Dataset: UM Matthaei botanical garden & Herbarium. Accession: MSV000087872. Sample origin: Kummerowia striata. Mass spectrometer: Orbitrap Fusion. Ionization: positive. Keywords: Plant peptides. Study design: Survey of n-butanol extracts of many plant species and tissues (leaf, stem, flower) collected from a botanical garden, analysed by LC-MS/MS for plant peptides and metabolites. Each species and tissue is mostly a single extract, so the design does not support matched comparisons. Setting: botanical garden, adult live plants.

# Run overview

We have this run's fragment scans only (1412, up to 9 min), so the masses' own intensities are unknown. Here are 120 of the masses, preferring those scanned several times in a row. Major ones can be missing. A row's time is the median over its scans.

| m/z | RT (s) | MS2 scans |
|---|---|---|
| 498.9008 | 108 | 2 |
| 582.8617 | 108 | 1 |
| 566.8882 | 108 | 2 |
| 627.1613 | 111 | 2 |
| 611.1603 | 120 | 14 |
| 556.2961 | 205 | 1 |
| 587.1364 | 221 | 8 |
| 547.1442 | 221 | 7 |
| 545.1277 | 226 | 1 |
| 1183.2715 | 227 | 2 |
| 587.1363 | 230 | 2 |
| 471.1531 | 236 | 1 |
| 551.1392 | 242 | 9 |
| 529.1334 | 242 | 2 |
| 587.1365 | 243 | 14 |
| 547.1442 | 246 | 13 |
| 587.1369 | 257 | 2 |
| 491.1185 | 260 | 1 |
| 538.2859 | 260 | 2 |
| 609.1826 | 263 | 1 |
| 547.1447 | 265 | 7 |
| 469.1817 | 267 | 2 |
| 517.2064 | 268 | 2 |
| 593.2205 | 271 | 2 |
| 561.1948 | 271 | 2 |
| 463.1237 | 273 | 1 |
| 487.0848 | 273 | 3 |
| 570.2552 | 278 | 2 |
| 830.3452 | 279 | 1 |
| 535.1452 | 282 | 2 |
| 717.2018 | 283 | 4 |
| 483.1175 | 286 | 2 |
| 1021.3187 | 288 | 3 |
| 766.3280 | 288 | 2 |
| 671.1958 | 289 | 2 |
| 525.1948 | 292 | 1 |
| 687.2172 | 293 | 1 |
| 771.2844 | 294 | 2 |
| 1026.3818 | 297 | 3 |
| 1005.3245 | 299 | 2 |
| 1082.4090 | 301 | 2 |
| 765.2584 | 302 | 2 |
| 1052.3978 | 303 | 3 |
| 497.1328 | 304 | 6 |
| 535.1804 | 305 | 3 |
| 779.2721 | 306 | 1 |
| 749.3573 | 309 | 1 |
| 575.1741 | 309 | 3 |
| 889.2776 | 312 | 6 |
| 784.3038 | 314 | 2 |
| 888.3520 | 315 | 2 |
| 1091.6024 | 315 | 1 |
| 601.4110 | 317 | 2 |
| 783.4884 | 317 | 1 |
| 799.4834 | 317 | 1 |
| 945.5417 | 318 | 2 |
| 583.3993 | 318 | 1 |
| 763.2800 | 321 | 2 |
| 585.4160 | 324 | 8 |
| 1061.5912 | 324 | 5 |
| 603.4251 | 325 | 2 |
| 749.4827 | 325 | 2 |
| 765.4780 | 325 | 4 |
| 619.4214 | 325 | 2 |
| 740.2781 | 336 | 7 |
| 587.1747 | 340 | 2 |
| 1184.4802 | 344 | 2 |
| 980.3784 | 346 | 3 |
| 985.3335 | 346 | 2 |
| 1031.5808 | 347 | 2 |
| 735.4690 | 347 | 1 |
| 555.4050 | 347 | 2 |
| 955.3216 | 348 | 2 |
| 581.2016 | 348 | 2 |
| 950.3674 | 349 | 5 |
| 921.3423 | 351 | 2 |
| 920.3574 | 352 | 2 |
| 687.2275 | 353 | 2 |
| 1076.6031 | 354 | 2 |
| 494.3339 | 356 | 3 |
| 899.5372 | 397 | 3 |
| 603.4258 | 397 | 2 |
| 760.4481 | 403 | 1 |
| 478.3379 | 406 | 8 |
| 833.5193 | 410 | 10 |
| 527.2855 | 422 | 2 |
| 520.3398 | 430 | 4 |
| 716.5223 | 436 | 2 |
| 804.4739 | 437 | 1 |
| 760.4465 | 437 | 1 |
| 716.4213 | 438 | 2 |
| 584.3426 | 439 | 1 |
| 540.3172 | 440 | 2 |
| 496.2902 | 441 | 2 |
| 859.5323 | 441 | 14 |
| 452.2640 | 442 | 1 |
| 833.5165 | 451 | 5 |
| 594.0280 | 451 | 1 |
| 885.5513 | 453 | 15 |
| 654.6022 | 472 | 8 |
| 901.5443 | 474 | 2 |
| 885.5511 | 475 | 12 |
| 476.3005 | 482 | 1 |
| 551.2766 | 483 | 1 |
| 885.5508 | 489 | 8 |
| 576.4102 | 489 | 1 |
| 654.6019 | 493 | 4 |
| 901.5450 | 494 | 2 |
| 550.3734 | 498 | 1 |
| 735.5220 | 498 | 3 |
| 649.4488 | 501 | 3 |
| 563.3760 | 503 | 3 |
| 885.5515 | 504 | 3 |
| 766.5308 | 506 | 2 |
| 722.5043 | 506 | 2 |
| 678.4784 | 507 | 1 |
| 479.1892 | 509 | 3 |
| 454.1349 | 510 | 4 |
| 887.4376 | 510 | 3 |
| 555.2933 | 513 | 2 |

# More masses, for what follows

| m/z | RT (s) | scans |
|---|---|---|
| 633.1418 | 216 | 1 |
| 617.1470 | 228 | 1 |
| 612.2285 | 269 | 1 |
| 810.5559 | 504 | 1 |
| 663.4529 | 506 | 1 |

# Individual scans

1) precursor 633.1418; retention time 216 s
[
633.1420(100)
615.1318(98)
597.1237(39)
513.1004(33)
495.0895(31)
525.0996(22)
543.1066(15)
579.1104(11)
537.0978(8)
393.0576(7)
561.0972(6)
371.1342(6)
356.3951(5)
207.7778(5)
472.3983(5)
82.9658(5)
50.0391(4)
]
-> [M+Na]+ of C27H30O16; probably Luteolin 6-C-glucoside 8-C-arabinoside, O=c1cc(-c2ccc(O)c(O)c2)oc2c(C3OC(CO)C(O)C(O)C3O)c(O)c(C3OC(CO)C(O)C(O)C3O)c(O)c12 or a near isomer. Estimated probability 0.90.
Chance of each structure for C27H30O16 [M+Na]+:
- 29% Luteolin 6-C-glucoside 8-C-arabinoside, O=c1cc(-c2ccc(O)c(O)c2)oc2c(C3OC(CO)C(O)C(O)C3O)c(O)c(C3OC(CO)C(O)C(O)C3O)c(O)c12
- 71% none of these

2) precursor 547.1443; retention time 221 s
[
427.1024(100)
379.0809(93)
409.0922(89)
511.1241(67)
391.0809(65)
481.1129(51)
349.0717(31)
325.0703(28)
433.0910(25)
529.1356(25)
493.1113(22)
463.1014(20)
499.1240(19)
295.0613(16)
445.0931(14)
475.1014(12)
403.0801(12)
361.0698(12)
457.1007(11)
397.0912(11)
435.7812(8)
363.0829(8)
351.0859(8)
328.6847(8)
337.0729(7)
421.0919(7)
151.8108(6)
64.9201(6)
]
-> [M+H-H2O]+ of C26H28O14; probably Isoschaftoside, O=c1cc(-c2ccc(O)cc2)oc2c(C3OC(CO)C(O)C(O)C3O)c(O)c(C3OCC(O)C(O)C3O)c(O)c12 or a near isomer. Estimated probability 0.84. Class: Flavonoids.

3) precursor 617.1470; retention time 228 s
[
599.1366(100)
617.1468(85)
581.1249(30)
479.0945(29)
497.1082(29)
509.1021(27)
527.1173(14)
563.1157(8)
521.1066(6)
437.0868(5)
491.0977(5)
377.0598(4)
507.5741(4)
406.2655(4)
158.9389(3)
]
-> [M+Na]+ of C27H30O15, probably Vicenin 2, O=c1cc(-c2ccc(O)cc2)oc2c(C3OC(CO)C(O)C(O)C3O)c(O)c(C3OC(CO)C(O)C(O)C3O)c(O)c12. Estimated probability 0.83. Class: Flavonoids.
Chance of each structure for C27H30O15 [M+Na]+:
- 83% Vicenin 2, O=c1cc(-c2ccc(O)cc2)oc2c(C3OC(CO)C(O)C(O)C3O)c(O)c(C3OC(CO)C(O)C(O)C3O)c(O)c12
- 4% O=c1c(-c2ccc(O)cc2)coc2c(C3OC(CO)C(O)C(O)C3O)c(O)c(C3OC(CO)C(O)C(O)C3O)c(O)c12
- 13% none of these

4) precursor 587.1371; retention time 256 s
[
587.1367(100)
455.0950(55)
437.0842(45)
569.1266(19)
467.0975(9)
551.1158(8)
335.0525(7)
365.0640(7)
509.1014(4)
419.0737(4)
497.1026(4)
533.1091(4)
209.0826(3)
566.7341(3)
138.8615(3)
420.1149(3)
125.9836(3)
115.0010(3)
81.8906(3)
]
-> [M+Na]+ of C26H28O14; probably Isovitexin 2''-O-arabinoside, O=c1cc(-c2ccc(O)cc2)oc2cc(O)c(C3OC(CO)C(O)C(O)C3OC3OCC(O)C(O)C3O)c(O)c12 or a near isomer. Estimated probability 0.82.
Chance of each structure for C26H28O14 [M+Na]+:
- 6% Isovitexin 2''-O-arabinoside, O=c1cc(-c2ccc(O)cc2)oc2cc(O)c(C3OC(CO)C(O)C(O)C3OC3OCC(O)C(O)C3O)c(O)c12
- 5% O=c1cc(-c2ccc(O)cc2)oc2c(C3OC(CO)C(O)C(O)C3OC3OC(CO)C(O)C3O)c(O)cc(O)c12
- 89% none of these

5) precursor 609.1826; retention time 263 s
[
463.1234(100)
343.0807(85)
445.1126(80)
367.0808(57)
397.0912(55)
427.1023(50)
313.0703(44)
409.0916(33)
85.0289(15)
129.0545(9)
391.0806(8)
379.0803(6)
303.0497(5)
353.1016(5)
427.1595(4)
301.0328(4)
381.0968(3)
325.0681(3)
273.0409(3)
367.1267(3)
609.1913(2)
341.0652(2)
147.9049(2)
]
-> Tentatively COc1cc(-c2cc(=O)c3c(O)c(C4OC(CO)C(O)C(O)C4OC4OC(C)C(O)C(O)C4O)c(O)cc3o2)ccc1O or a related isomer (C28H32O15, [M+H]+). Estimated probability 0.52.

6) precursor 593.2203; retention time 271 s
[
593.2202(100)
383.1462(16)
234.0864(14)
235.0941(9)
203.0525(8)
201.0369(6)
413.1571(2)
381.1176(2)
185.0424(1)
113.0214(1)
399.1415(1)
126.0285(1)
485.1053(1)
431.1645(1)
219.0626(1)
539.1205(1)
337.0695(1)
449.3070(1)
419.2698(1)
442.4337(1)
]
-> Tentatively Rourinoside, COc1cc(C(OC2OC(CO)C(O)C(O)C2O)C(CO)Oc2c(OC)cc(CCCO)cc2OC)ccc1O or a related isomer (C27H38O13, [M+Na]+). Estimated probability 0.52. Class: Lignan glycosides.
Chance of each structure for C27H38O13 [M+Na]+:
- 42% Rourinoside, COc1cc(C(OC2OC(CO)C(O)C(O)C2O)C(CO)Oc2c(OC)cc(CCCO)cc2OC)ccc1O
- 58% none of these

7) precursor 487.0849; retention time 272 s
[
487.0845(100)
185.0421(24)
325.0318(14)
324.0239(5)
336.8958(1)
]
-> Tentatively Hyperoside, O=c1c(OC2OC(CO)C(O)C(O)C2O)c(-c2ccc(O)c(O)c2)oc2cc(O)cc(O)c12 or a related isomer (C21H20O12, [M+Na]+). Estimated probability 0.65. Class: Flavonoids.

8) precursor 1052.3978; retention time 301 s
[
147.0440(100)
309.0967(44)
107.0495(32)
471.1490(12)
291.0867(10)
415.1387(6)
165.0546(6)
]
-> Tentatively CC(C)CC(CC(=O)OCc1ccc(OC2OC(CO)C(O)C(O)C2O)cc1)(OC1OC(CO)C(O)C(O)C1OC(=O)C=Cc1ccc(O)cc1)C(=O)OCc1ccc(OC2OC(CO)C(O)C(O)C2O)cc1 or a related isomer (C49H62O24, [M+NH4]+). Estimated probability 0.52. Class: Organooxygen compounds.
Chance of each structure for C49H62O24 [M+NH4]+:
- 42% CC(C)CC(CC(=O)OCc1ccc(OC2OC(CO)C(O)C(O)C2O)cc1)(OC1OC(CO)C(O)C(O)C1OC(=O)C=Cc1ccc(O)cc1)C(=O)OCc1ccc(OC2OC(CO)C(O)C(O)C2O)cc1
- 58% none of these

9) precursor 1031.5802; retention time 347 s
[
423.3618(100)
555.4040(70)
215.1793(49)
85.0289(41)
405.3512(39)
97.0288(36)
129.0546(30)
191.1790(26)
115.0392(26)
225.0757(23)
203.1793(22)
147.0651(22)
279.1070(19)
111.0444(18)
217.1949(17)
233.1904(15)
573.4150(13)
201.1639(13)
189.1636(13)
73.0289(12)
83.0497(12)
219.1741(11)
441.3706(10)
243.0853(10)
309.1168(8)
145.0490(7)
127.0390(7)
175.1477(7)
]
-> Tentatively Melilotoside D, CC1OC(OC2C(OC3C(OC4CCC5(C)C(CCC6(C)C5CC=C5C7CC(C)(C)CC(O)C7(C)CCC56C)C4(C)CO)OCC(O)C3O)OC(CO)C(O)C2OC2OCC(O)C(O)C2O)C(O)C(O)C1O or a related isomer (C52H86O20, [M+H]+). Estimated probability 0.52. Class: Prenol lipids.

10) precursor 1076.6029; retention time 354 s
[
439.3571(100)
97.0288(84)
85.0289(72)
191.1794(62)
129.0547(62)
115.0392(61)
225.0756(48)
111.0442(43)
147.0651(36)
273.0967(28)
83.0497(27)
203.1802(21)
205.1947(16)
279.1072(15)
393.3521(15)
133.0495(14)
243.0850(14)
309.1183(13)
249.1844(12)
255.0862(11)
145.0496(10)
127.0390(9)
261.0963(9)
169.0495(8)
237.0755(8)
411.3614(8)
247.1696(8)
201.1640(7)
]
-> Tentatively CC1OC(OC2C(OC3C(OC4CCC5(C)C(CCC6(C)C5CC=C5C7CC(C)(C)CCC7(C(=O)OC7OC(CO)C(O)C(O)C7O)CCC56C)C4(C)C)OCC(O)C3O)OC(CO)C(O)C2O)C(O)C(O)C1O or a related isomer (C53H86O21, [M+NH4]+). Estimated probability 0.52. Class: Prenol lipids.

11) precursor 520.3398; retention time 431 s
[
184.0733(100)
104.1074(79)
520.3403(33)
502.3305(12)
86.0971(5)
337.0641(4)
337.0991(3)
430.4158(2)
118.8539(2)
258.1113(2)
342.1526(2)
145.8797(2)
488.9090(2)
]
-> Level 3: LPC 18:2 | C26H50NO7P | [M+H]+.

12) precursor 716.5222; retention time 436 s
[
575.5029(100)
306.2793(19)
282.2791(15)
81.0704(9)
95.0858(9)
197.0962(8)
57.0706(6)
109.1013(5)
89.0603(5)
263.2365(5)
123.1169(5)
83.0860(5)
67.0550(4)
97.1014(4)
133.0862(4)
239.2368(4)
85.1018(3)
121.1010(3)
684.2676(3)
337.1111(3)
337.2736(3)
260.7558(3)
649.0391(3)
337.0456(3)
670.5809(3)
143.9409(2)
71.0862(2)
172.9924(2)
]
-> Lipid: PE 34:2 (C39H74NO8P, [M+H]+).

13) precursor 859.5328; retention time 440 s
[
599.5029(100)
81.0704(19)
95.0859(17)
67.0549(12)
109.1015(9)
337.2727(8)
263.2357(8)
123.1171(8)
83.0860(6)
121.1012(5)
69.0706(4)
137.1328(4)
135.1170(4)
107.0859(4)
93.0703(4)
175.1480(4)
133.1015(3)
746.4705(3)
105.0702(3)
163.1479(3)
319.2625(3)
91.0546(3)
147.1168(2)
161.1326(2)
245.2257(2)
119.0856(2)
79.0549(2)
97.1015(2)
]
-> A weak lead: PI 36:4, C45H79O13P, [M+H]+. Estimated probability 0.70.

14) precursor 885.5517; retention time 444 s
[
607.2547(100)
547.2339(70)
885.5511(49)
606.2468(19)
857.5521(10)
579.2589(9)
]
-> Tentatively Pheophytin-b, C=Cc1c(C)c2cc3nc(c4c5[nH]c(cc6nc(cc1[nH]2)C(C=O)=C6CC)c(C)c5C(=O)C4C(=O)OC)C(CCC(=O)OCC=C(C)CCCC(C)CCCC(C)CCCC(C)C)C3C or a related isomer (C55H72N4O6, [M+H]+). Estimated probability 0.67. Class: Tetrapyrroles and derivatives.

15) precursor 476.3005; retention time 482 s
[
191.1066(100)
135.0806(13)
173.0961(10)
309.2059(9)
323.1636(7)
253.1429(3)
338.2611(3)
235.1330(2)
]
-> [M+NH4]+ of C27H38O6, probably CCCCOCCOCC(O)COc1ccc(C(C)(C)c2ccc(OCC3CO3)cc2)cc1. Estimated probability 0.78. Class: Benzene and substituted derivatives.
Chance of each structure for C27H38O6 [M+NH4]+:
- 78% CCCCOCCOCC(O)COc1ccc(C(C)(C)c2ccc(OCC3CO3)cc2)cc1
- 22% none of these

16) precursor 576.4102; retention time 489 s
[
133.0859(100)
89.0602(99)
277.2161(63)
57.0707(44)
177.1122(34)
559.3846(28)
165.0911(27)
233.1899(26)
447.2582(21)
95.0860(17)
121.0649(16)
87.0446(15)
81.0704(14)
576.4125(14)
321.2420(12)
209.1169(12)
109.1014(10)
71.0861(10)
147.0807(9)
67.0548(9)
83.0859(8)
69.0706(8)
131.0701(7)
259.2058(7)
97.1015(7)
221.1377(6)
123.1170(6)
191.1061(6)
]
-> Tentatively Anapoe-X-114, CC(C)(C)CC(C)(C)c1ccc(OCCOCCOCCOCCOCCOCCOCCOCCO)cc1 (C30H54O9, [M+NH4]+). Estimated probability 0.53.
Chance of each structure for C30H54O9 [M+NH4]+:
- 53% Anapoe-X-114, CC(C)(C)CC(C)(C)c1ccc(OCCOCCOCCOCCOCCOCCOCCOCCO)cc1
- 11% CCCCCCCCc1ccc(OCCOCCOCCOCCOCCOCCOCCOCCO)cc1
- 36% none of these

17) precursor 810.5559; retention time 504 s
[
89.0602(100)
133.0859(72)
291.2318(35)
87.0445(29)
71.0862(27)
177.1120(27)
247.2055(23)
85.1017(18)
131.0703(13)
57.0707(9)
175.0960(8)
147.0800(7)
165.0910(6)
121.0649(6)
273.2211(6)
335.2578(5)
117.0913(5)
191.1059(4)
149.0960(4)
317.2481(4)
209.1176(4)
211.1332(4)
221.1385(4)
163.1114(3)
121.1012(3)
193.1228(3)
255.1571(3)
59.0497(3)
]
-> Tentatively CCCCCCCCCc1ccc(OCCOCCOCCOCCOCCOCCOCCOCCOCCOCCOCCOCCOCCO)cc1 or a related isomer (C41H76O14, [M+NH4]+). Estimated probability 0.52.
Chance of each structure for C41H76O14 [M+NH4]+:
- 23% CCCCCCCCCc1ccc(OCCOCCOCCOCCOCCOCCOCCOCCOCCOCCOCCOCCOCCO)cc1
- 5% CCCCCCC(C)(C)c1ccc(OCCOCCOCCOCCOCCOCCOCCOCCOCCOCCOCCOCCOCCO)cc1
- 5% CCC(C)CCC(CC)c1ccc(OCCOCCOCCOCCOCCOCCOCCOCCOCCOCCOCCOCCOCCO)cc1
- 3% CCCCCC(C)(CC)c1ccc(OCCOCCOCCOCCOCCOCCOCCOCCOCCOCCOCCOCCOCCO)cc1
- 64% none of these

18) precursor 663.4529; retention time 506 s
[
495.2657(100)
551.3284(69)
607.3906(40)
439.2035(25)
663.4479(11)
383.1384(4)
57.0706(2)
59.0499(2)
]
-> [M+H]+ of Tris(2,4-di-tert-butylphenyl)phosphate (C42H63O4P); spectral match. CC(C)(C)c1ccc(OP(=O)(Oc2ccc(C(C)(C)C)cc2C(C)(C)C)Oc2ccc(C(C)(C)C)cc2C(C)(C)C)c(C(C)(C)C)c1. Class: Organic acids and derivatives > Organic phosphoric acids and derivatives.

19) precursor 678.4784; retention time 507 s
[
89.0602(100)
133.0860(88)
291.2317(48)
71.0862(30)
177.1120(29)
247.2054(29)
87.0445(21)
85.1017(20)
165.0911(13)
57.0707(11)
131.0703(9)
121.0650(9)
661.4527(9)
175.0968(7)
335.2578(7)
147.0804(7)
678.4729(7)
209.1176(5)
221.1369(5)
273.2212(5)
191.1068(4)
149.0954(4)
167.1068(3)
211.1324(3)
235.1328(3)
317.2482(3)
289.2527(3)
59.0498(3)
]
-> Tentatively CCCCCCCCCc1ccc(OCCOCCOCCOCCOCCOCCOCCOCCOCCOCCO)cc1 or a related isomer (C35H64O11, [M+NH4]+). Estimated probability 0.52. Class: Phenol ethers.
Chance of each structure for C35H64O11 [M+NH4]+:
- 18% CCCCCCCCCc1ccc(OCCOCCOCCOCCOCCOCCOCCOCCOCCOCCO)cc1
- 14% CCCCCCC(C)(C)c1ccc(OCCOCCOCCOCCOCCOCCOCCOCCOCCOCCO)cc1
- 6% CC(C)CC(C)CC(C)c1ccc(OCCOCCOCCOCCOCCOCCOCCOCCOCCOCCO)cc1
- 62% none of these

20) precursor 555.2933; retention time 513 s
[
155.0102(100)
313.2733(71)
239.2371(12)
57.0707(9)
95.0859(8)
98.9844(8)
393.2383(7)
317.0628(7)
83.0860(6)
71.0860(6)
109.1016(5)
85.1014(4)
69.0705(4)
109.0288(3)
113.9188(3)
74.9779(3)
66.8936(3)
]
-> Lipid LPI 16:0 (C25H49O12P, [M+H-H2O]+); chains and positions are not fixed. Estimated probability 0.91.

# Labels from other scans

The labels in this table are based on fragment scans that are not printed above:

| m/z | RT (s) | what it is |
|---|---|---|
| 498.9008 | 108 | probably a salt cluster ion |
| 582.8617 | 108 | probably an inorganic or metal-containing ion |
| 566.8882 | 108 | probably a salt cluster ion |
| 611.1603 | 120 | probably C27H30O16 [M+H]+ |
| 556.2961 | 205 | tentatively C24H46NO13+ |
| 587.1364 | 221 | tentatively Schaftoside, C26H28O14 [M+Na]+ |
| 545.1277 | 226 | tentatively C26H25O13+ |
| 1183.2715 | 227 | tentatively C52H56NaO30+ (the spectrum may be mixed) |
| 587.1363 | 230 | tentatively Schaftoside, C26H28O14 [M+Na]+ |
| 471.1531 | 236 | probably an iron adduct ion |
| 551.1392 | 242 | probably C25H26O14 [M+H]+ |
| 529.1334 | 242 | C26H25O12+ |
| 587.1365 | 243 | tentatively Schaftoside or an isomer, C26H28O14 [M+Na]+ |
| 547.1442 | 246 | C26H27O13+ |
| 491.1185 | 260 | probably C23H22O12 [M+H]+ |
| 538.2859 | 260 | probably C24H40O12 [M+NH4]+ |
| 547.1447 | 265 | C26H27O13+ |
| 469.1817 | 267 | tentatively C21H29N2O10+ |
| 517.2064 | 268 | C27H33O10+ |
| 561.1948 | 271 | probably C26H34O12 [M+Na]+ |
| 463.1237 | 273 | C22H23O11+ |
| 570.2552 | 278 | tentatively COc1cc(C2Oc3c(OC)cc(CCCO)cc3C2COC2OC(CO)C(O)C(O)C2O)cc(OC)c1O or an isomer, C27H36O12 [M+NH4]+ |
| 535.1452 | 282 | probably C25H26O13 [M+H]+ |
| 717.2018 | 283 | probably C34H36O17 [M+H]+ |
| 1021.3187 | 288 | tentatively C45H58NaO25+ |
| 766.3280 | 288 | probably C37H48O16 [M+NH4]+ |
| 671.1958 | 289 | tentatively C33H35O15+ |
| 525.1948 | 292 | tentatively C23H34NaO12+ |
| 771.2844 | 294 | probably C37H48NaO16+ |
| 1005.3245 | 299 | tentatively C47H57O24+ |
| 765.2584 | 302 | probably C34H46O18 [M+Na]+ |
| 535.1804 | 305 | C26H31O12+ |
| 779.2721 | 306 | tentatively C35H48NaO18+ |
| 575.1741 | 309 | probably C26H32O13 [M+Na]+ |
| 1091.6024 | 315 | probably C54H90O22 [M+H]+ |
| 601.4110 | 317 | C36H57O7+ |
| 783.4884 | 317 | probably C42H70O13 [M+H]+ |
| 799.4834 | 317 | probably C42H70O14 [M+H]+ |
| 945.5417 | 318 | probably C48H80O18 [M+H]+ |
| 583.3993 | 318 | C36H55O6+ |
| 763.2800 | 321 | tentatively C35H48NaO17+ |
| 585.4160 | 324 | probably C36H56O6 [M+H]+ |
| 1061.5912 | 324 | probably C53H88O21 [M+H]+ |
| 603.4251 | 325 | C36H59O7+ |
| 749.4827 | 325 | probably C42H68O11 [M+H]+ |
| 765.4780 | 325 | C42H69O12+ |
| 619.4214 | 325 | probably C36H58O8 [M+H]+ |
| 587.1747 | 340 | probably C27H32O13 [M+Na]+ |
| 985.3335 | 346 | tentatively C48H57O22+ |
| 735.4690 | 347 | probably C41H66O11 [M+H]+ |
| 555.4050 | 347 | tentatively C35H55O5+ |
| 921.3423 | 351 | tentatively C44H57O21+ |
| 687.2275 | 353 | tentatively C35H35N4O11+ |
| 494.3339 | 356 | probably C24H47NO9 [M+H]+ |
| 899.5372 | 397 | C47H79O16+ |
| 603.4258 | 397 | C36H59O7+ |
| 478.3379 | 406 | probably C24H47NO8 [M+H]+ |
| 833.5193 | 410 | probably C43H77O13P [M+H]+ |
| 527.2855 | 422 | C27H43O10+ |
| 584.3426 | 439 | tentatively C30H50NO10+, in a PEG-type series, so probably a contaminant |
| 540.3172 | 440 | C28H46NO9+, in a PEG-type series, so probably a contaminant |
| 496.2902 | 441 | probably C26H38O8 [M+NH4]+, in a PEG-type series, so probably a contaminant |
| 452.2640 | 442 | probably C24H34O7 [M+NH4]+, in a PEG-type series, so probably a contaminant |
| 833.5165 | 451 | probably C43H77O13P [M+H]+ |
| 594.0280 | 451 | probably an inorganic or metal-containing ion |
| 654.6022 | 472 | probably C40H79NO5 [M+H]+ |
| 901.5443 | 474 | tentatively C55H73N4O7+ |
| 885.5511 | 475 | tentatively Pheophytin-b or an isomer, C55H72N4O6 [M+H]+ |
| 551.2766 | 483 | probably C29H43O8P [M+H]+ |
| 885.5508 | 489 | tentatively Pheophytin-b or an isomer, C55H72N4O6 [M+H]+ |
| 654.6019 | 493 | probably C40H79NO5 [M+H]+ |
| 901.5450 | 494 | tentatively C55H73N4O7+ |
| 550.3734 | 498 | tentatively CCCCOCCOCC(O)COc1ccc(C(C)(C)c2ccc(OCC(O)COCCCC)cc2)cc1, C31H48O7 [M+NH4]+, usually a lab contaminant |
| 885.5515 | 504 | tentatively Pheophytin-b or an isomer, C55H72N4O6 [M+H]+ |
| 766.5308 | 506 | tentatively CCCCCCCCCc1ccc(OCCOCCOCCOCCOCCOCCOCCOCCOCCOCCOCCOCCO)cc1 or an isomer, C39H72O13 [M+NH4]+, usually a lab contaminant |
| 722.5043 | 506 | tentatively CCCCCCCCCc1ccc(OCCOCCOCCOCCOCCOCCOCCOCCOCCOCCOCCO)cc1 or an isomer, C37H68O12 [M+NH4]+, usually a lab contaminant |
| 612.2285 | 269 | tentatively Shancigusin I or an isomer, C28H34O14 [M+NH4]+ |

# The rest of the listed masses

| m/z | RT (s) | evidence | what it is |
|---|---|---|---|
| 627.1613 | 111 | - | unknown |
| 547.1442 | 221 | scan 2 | likely Isoschaftoside or an isomer, C26H28O14 [M+H-H2O]+ |
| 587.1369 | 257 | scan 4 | likely Isovitexin 2''-O-arabinoside or an isomer, C26H28O14 [M+Na]+ |
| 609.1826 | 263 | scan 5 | tentatively COc1cc(-c2cc(=O)c3c(O)c(C4OC(CO)C(O)C(O)C4OC4OC(C)C(O)C(O)C4O)c(O)cc3o2)ccc1O or an isomer, C28H32O15 [M+H]+ |
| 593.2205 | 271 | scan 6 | tentatively Rourinoside or an isomer, C27H38O13 [M+Na]+ |
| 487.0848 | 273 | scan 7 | tentatively Hyperoside or an isomer, C21H20O12 [M+Na]+ |
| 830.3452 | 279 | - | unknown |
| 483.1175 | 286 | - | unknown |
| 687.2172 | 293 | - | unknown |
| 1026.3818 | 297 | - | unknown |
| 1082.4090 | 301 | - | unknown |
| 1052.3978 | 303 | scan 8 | tentatively CC(C)CC(CC(=O)OCc1ccc(OC2OC(CO)C(O)C(O)C2O)cc1)(OC1OC(CO)C(O)C(O)C1OC(=O)C=Cc1ccc(O)cc1)C(=O)OCc1ccc(OC2OC(CO)C(O)C(O)C2O)cc1 or an isomer, C49H62O24 [M+NH4]+ |
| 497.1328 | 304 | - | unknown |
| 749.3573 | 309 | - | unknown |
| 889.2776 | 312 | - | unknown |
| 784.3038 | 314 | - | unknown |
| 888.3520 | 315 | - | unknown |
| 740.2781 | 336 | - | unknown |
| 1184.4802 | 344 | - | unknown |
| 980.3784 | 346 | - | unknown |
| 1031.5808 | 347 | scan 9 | tentatively Melilotoside D or an isomer, C52H86O20 [M+H]+ |
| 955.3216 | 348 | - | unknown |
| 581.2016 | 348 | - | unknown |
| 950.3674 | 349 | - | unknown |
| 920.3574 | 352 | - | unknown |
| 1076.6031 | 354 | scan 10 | tentatively CC1OC(OC2C(OC3C(OC4CCC5(C)C(CCC6(C)C5CC=C5C7CC(C)(C)CCC7(C(=O)OC7OC(CO)C(O)C(O)C7O)CCC56C)C4(C)C)OCC(O)C3O)OC(CO)C(O)C2O)C(O)C(O)C1O or an isomer, C53H86O21 [M+NH4]+ |
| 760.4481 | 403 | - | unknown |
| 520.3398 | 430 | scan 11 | LPC 18:2, C26H50NO7P [M+H]+ |
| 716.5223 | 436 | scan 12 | PE 34:2, C39H74NO8P [M+H]+ |
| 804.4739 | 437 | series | probably a PEG-type polymer or detergent, in a series with steps of C2H4O |
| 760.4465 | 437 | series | probably a PEG-type polymer or detergent, in a series with steps of C2H4O |
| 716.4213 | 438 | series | probably a PEG-type polymer or detergent, in a series with steps of C2H4O |
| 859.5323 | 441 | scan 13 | tentatively PI 36:4, C45H79O13P [M+H]+ |
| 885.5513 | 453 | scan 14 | tentatively Pheophytin-b or an isomer, C55H72N4O6 [M+H]+ |
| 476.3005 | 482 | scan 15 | likely CCCCOCCOCC(O)COc1ccc(C(C)(C)c2ccc(OCC3CO3)cc2)cc1, C27H38O6 [M+NH4]+, usually a lab contaminant |
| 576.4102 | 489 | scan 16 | tentatively Anapoe-X-114, C30H54O9 [M+NH4]+, usually a lab contaminant |
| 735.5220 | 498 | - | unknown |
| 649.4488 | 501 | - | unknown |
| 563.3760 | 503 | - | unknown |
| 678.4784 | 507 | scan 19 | tentatively CCCCCCCCCc1ccc(OCCOCCOCCOCCOCCOCCOCCOCCOCCOCCO)cc1 or an isomer, C35H64O11 [M+NH4]+, usually a lab contaminant |
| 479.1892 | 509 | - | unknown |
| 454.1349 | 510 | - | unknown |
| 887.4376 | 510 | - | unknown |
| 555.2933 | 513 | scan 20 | LPI 16:0, C25H49O12P [M+H-H2O]+ |
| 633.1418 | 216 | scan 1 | likely Luteolin 6-C-glucoside 8-C-arabinoside or an isomer, C27H30O16 [M+Na]+ |
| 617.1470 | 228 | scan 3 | likely Vicenin 2, C27H30O15 [M+Na]+ |
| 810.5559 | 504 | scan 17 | tentatively CCCCCCCCCc1ccc(OCCOCCOCCOCCOCCOCCOCCOCCOCCOCCOCCOCCOCCO)cc1 or an isomer, C41H76O14 [M+NH4]+, usually a lab contaminant |
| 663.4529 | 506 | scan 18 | putatively Tris(2,4-di-tert-butylphenyl)phosphate, C42H63O4P [M+H]+, usually a lab contaminant |

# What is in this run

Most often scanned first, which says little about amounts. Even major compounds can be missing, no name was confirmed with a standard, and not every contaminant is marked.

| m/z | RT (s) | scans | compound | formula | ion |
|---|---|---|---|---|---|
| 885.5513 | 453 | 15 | tentatively Pheophytin-b or an isomer | C55H72N4O6 | [M+H]+ |
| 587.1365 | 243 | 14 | tentatively Schaftoside or an isomer | C26H28O14 | [M+Na]+ |
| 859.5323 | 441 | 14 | tentatively PI 36:4 | C45H79O13P | [M+H]+ |
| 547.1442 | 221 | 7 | likely Isoschaftoside or an isomer | C26H28O14 | [M+H-H2O]+ |
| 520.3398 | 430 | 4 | LPC 18:2 | C26H50NO7P | [M+H]+ |
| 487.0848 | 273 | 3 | tentatively Hyperoside or an isomer | C21H20O12 | [M+Na]+ |
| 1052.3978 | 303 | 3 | tentatively CC(C)CC(CC(=O)OCc1ccc(OC2OC(CO)C(O)C(O)C2O)cc1)(OC1OC(CO)C(O)C(O)C1OC(=O)C=Cc1ccc(O)cc1)C(=O)OCc1ccc(OC2OC(CO)C(O)C(O)C2O)cc1 or an isomer | C49H62O24 | [M+NH4]+ |
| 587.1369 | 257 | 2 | likely Isovitexin 2''-O-arabinoside or an isomer | C26H28O14 | [M+Na]+ |
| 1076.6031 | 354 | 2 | tentatively CC1OC(OC2C(OC3C(OC4CCC5(C)C(CCC6(C)C5CC=C5C7CC(C)(C)CCC7(C(=O)OC7OC(CO)C(O)C(O)C7O)CCC56C)C4(C)C)OCC(O)C3O)OC(CO)C(O)C2O)C(O)C(O)C1O or an isomer | C53H86O21 | [M+NH4]+ |
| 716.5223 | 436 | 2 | PE 34:2 | C39H74NO8P | [M+H]+ |
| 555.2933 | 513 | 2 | LPI 16:0 | C25H49O12P | [M+H-H2O]+ |
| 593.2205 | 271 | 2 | tentatively Rourinoside or an isomer | C27H38O13 | [M+Na]+ |
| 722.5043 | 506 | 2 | tentatively CCCCCCCCCc1ccc(OCCOCCOCCOCCOCCOCCOCCOCCOCCOCCOCCO)cc1 or an isomer, usually a lab contaminant | C37H68O12 | [M+NH4]+ |
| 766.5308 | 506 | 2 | tentatively CCCCCCCCCc1ccc(OCCOCCOCCOCCOCCOCCOCCOCCOCCOCCOCCOCCO)cc1 or an isomer, usually a lab contaminant | C39H72O13 | [M+NH4]+ |
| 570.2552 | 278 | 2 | tentatively COc1cc(C2Oc3c(OC)cc(CCCO)cc3C2COC2OC(CO)C(O)C(O)C2O)cc(OC)c1O or an isomer | C27H36O12 | [M+NH4]+ |
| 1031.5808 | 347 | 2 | tentatively Melilotoside D or an isomer | C52H86O20 | [M+H]+ |
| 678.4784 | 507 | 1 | tentatively CCCCCCCCCc1ccc(OCCOCCOCCOCCOCCOCCOCCOCCOCCOCCO)cc1 or an isomer, usually a lab contaminant | C35H64O11 | [M+NH4]+ |
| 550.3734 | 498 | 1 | tentatively CCCCOCCOCC(O)COc1ccc(C(C)(C)c2ccc(OCC(O)COCCCC)cc2)cc1, usually a lab contaminant | C31H48O7 | [M+NH4]+ |
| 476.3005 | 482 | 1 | likely CCCCOCCOCC(O)COc1ccc(C(C)(C)c2ccc(OCC3CO3)cc2)cc1, usually a lab contaminant | C27H38O6 | [M+NH4]+ |
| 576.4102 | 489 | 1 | tentatively Anapoe-X-114, usually a lab contaminant | C30H54O9 | [M+NH4]+ |
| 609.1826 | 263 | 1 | tentatively COc1cc(-c2cc(=O)c3c(O)c(C4OC(CO)C(O)C(O)C4OC4OC(C)C(O)C(O)C4O)c(O)cc3o2)ccc1O or an isomer | C28H32O15 | [M+H]+ |
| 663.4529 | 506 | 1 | putatively Tris(2,4-di-tert-butylphenyl)phosphate, usually a lab contaminant | C42H63O4P | [M+H]+ |
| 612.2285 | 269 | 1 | tentatively Shancigusin I or an isomer | C28H34O14 | [M+NH4]+ |
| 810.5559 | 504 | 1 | tentatively CCCCCCCCCc1ccc(OCCOCCOCCOCCOCCOCCOCCOCCOCCOCCOCCOCCOCCO)cc1 or an isomer, usually a lab contaminant | C41H76O14 | [M+NH4]+ |
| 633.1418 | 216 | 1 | likely Luteolin 6-C-glucoside 8-C-arabinoside or an isomer | C27H30O16 | [M+Na]+ |
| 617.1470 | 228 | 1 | likely Vicenin 2 | C27H30O15 | [M+Na]+ |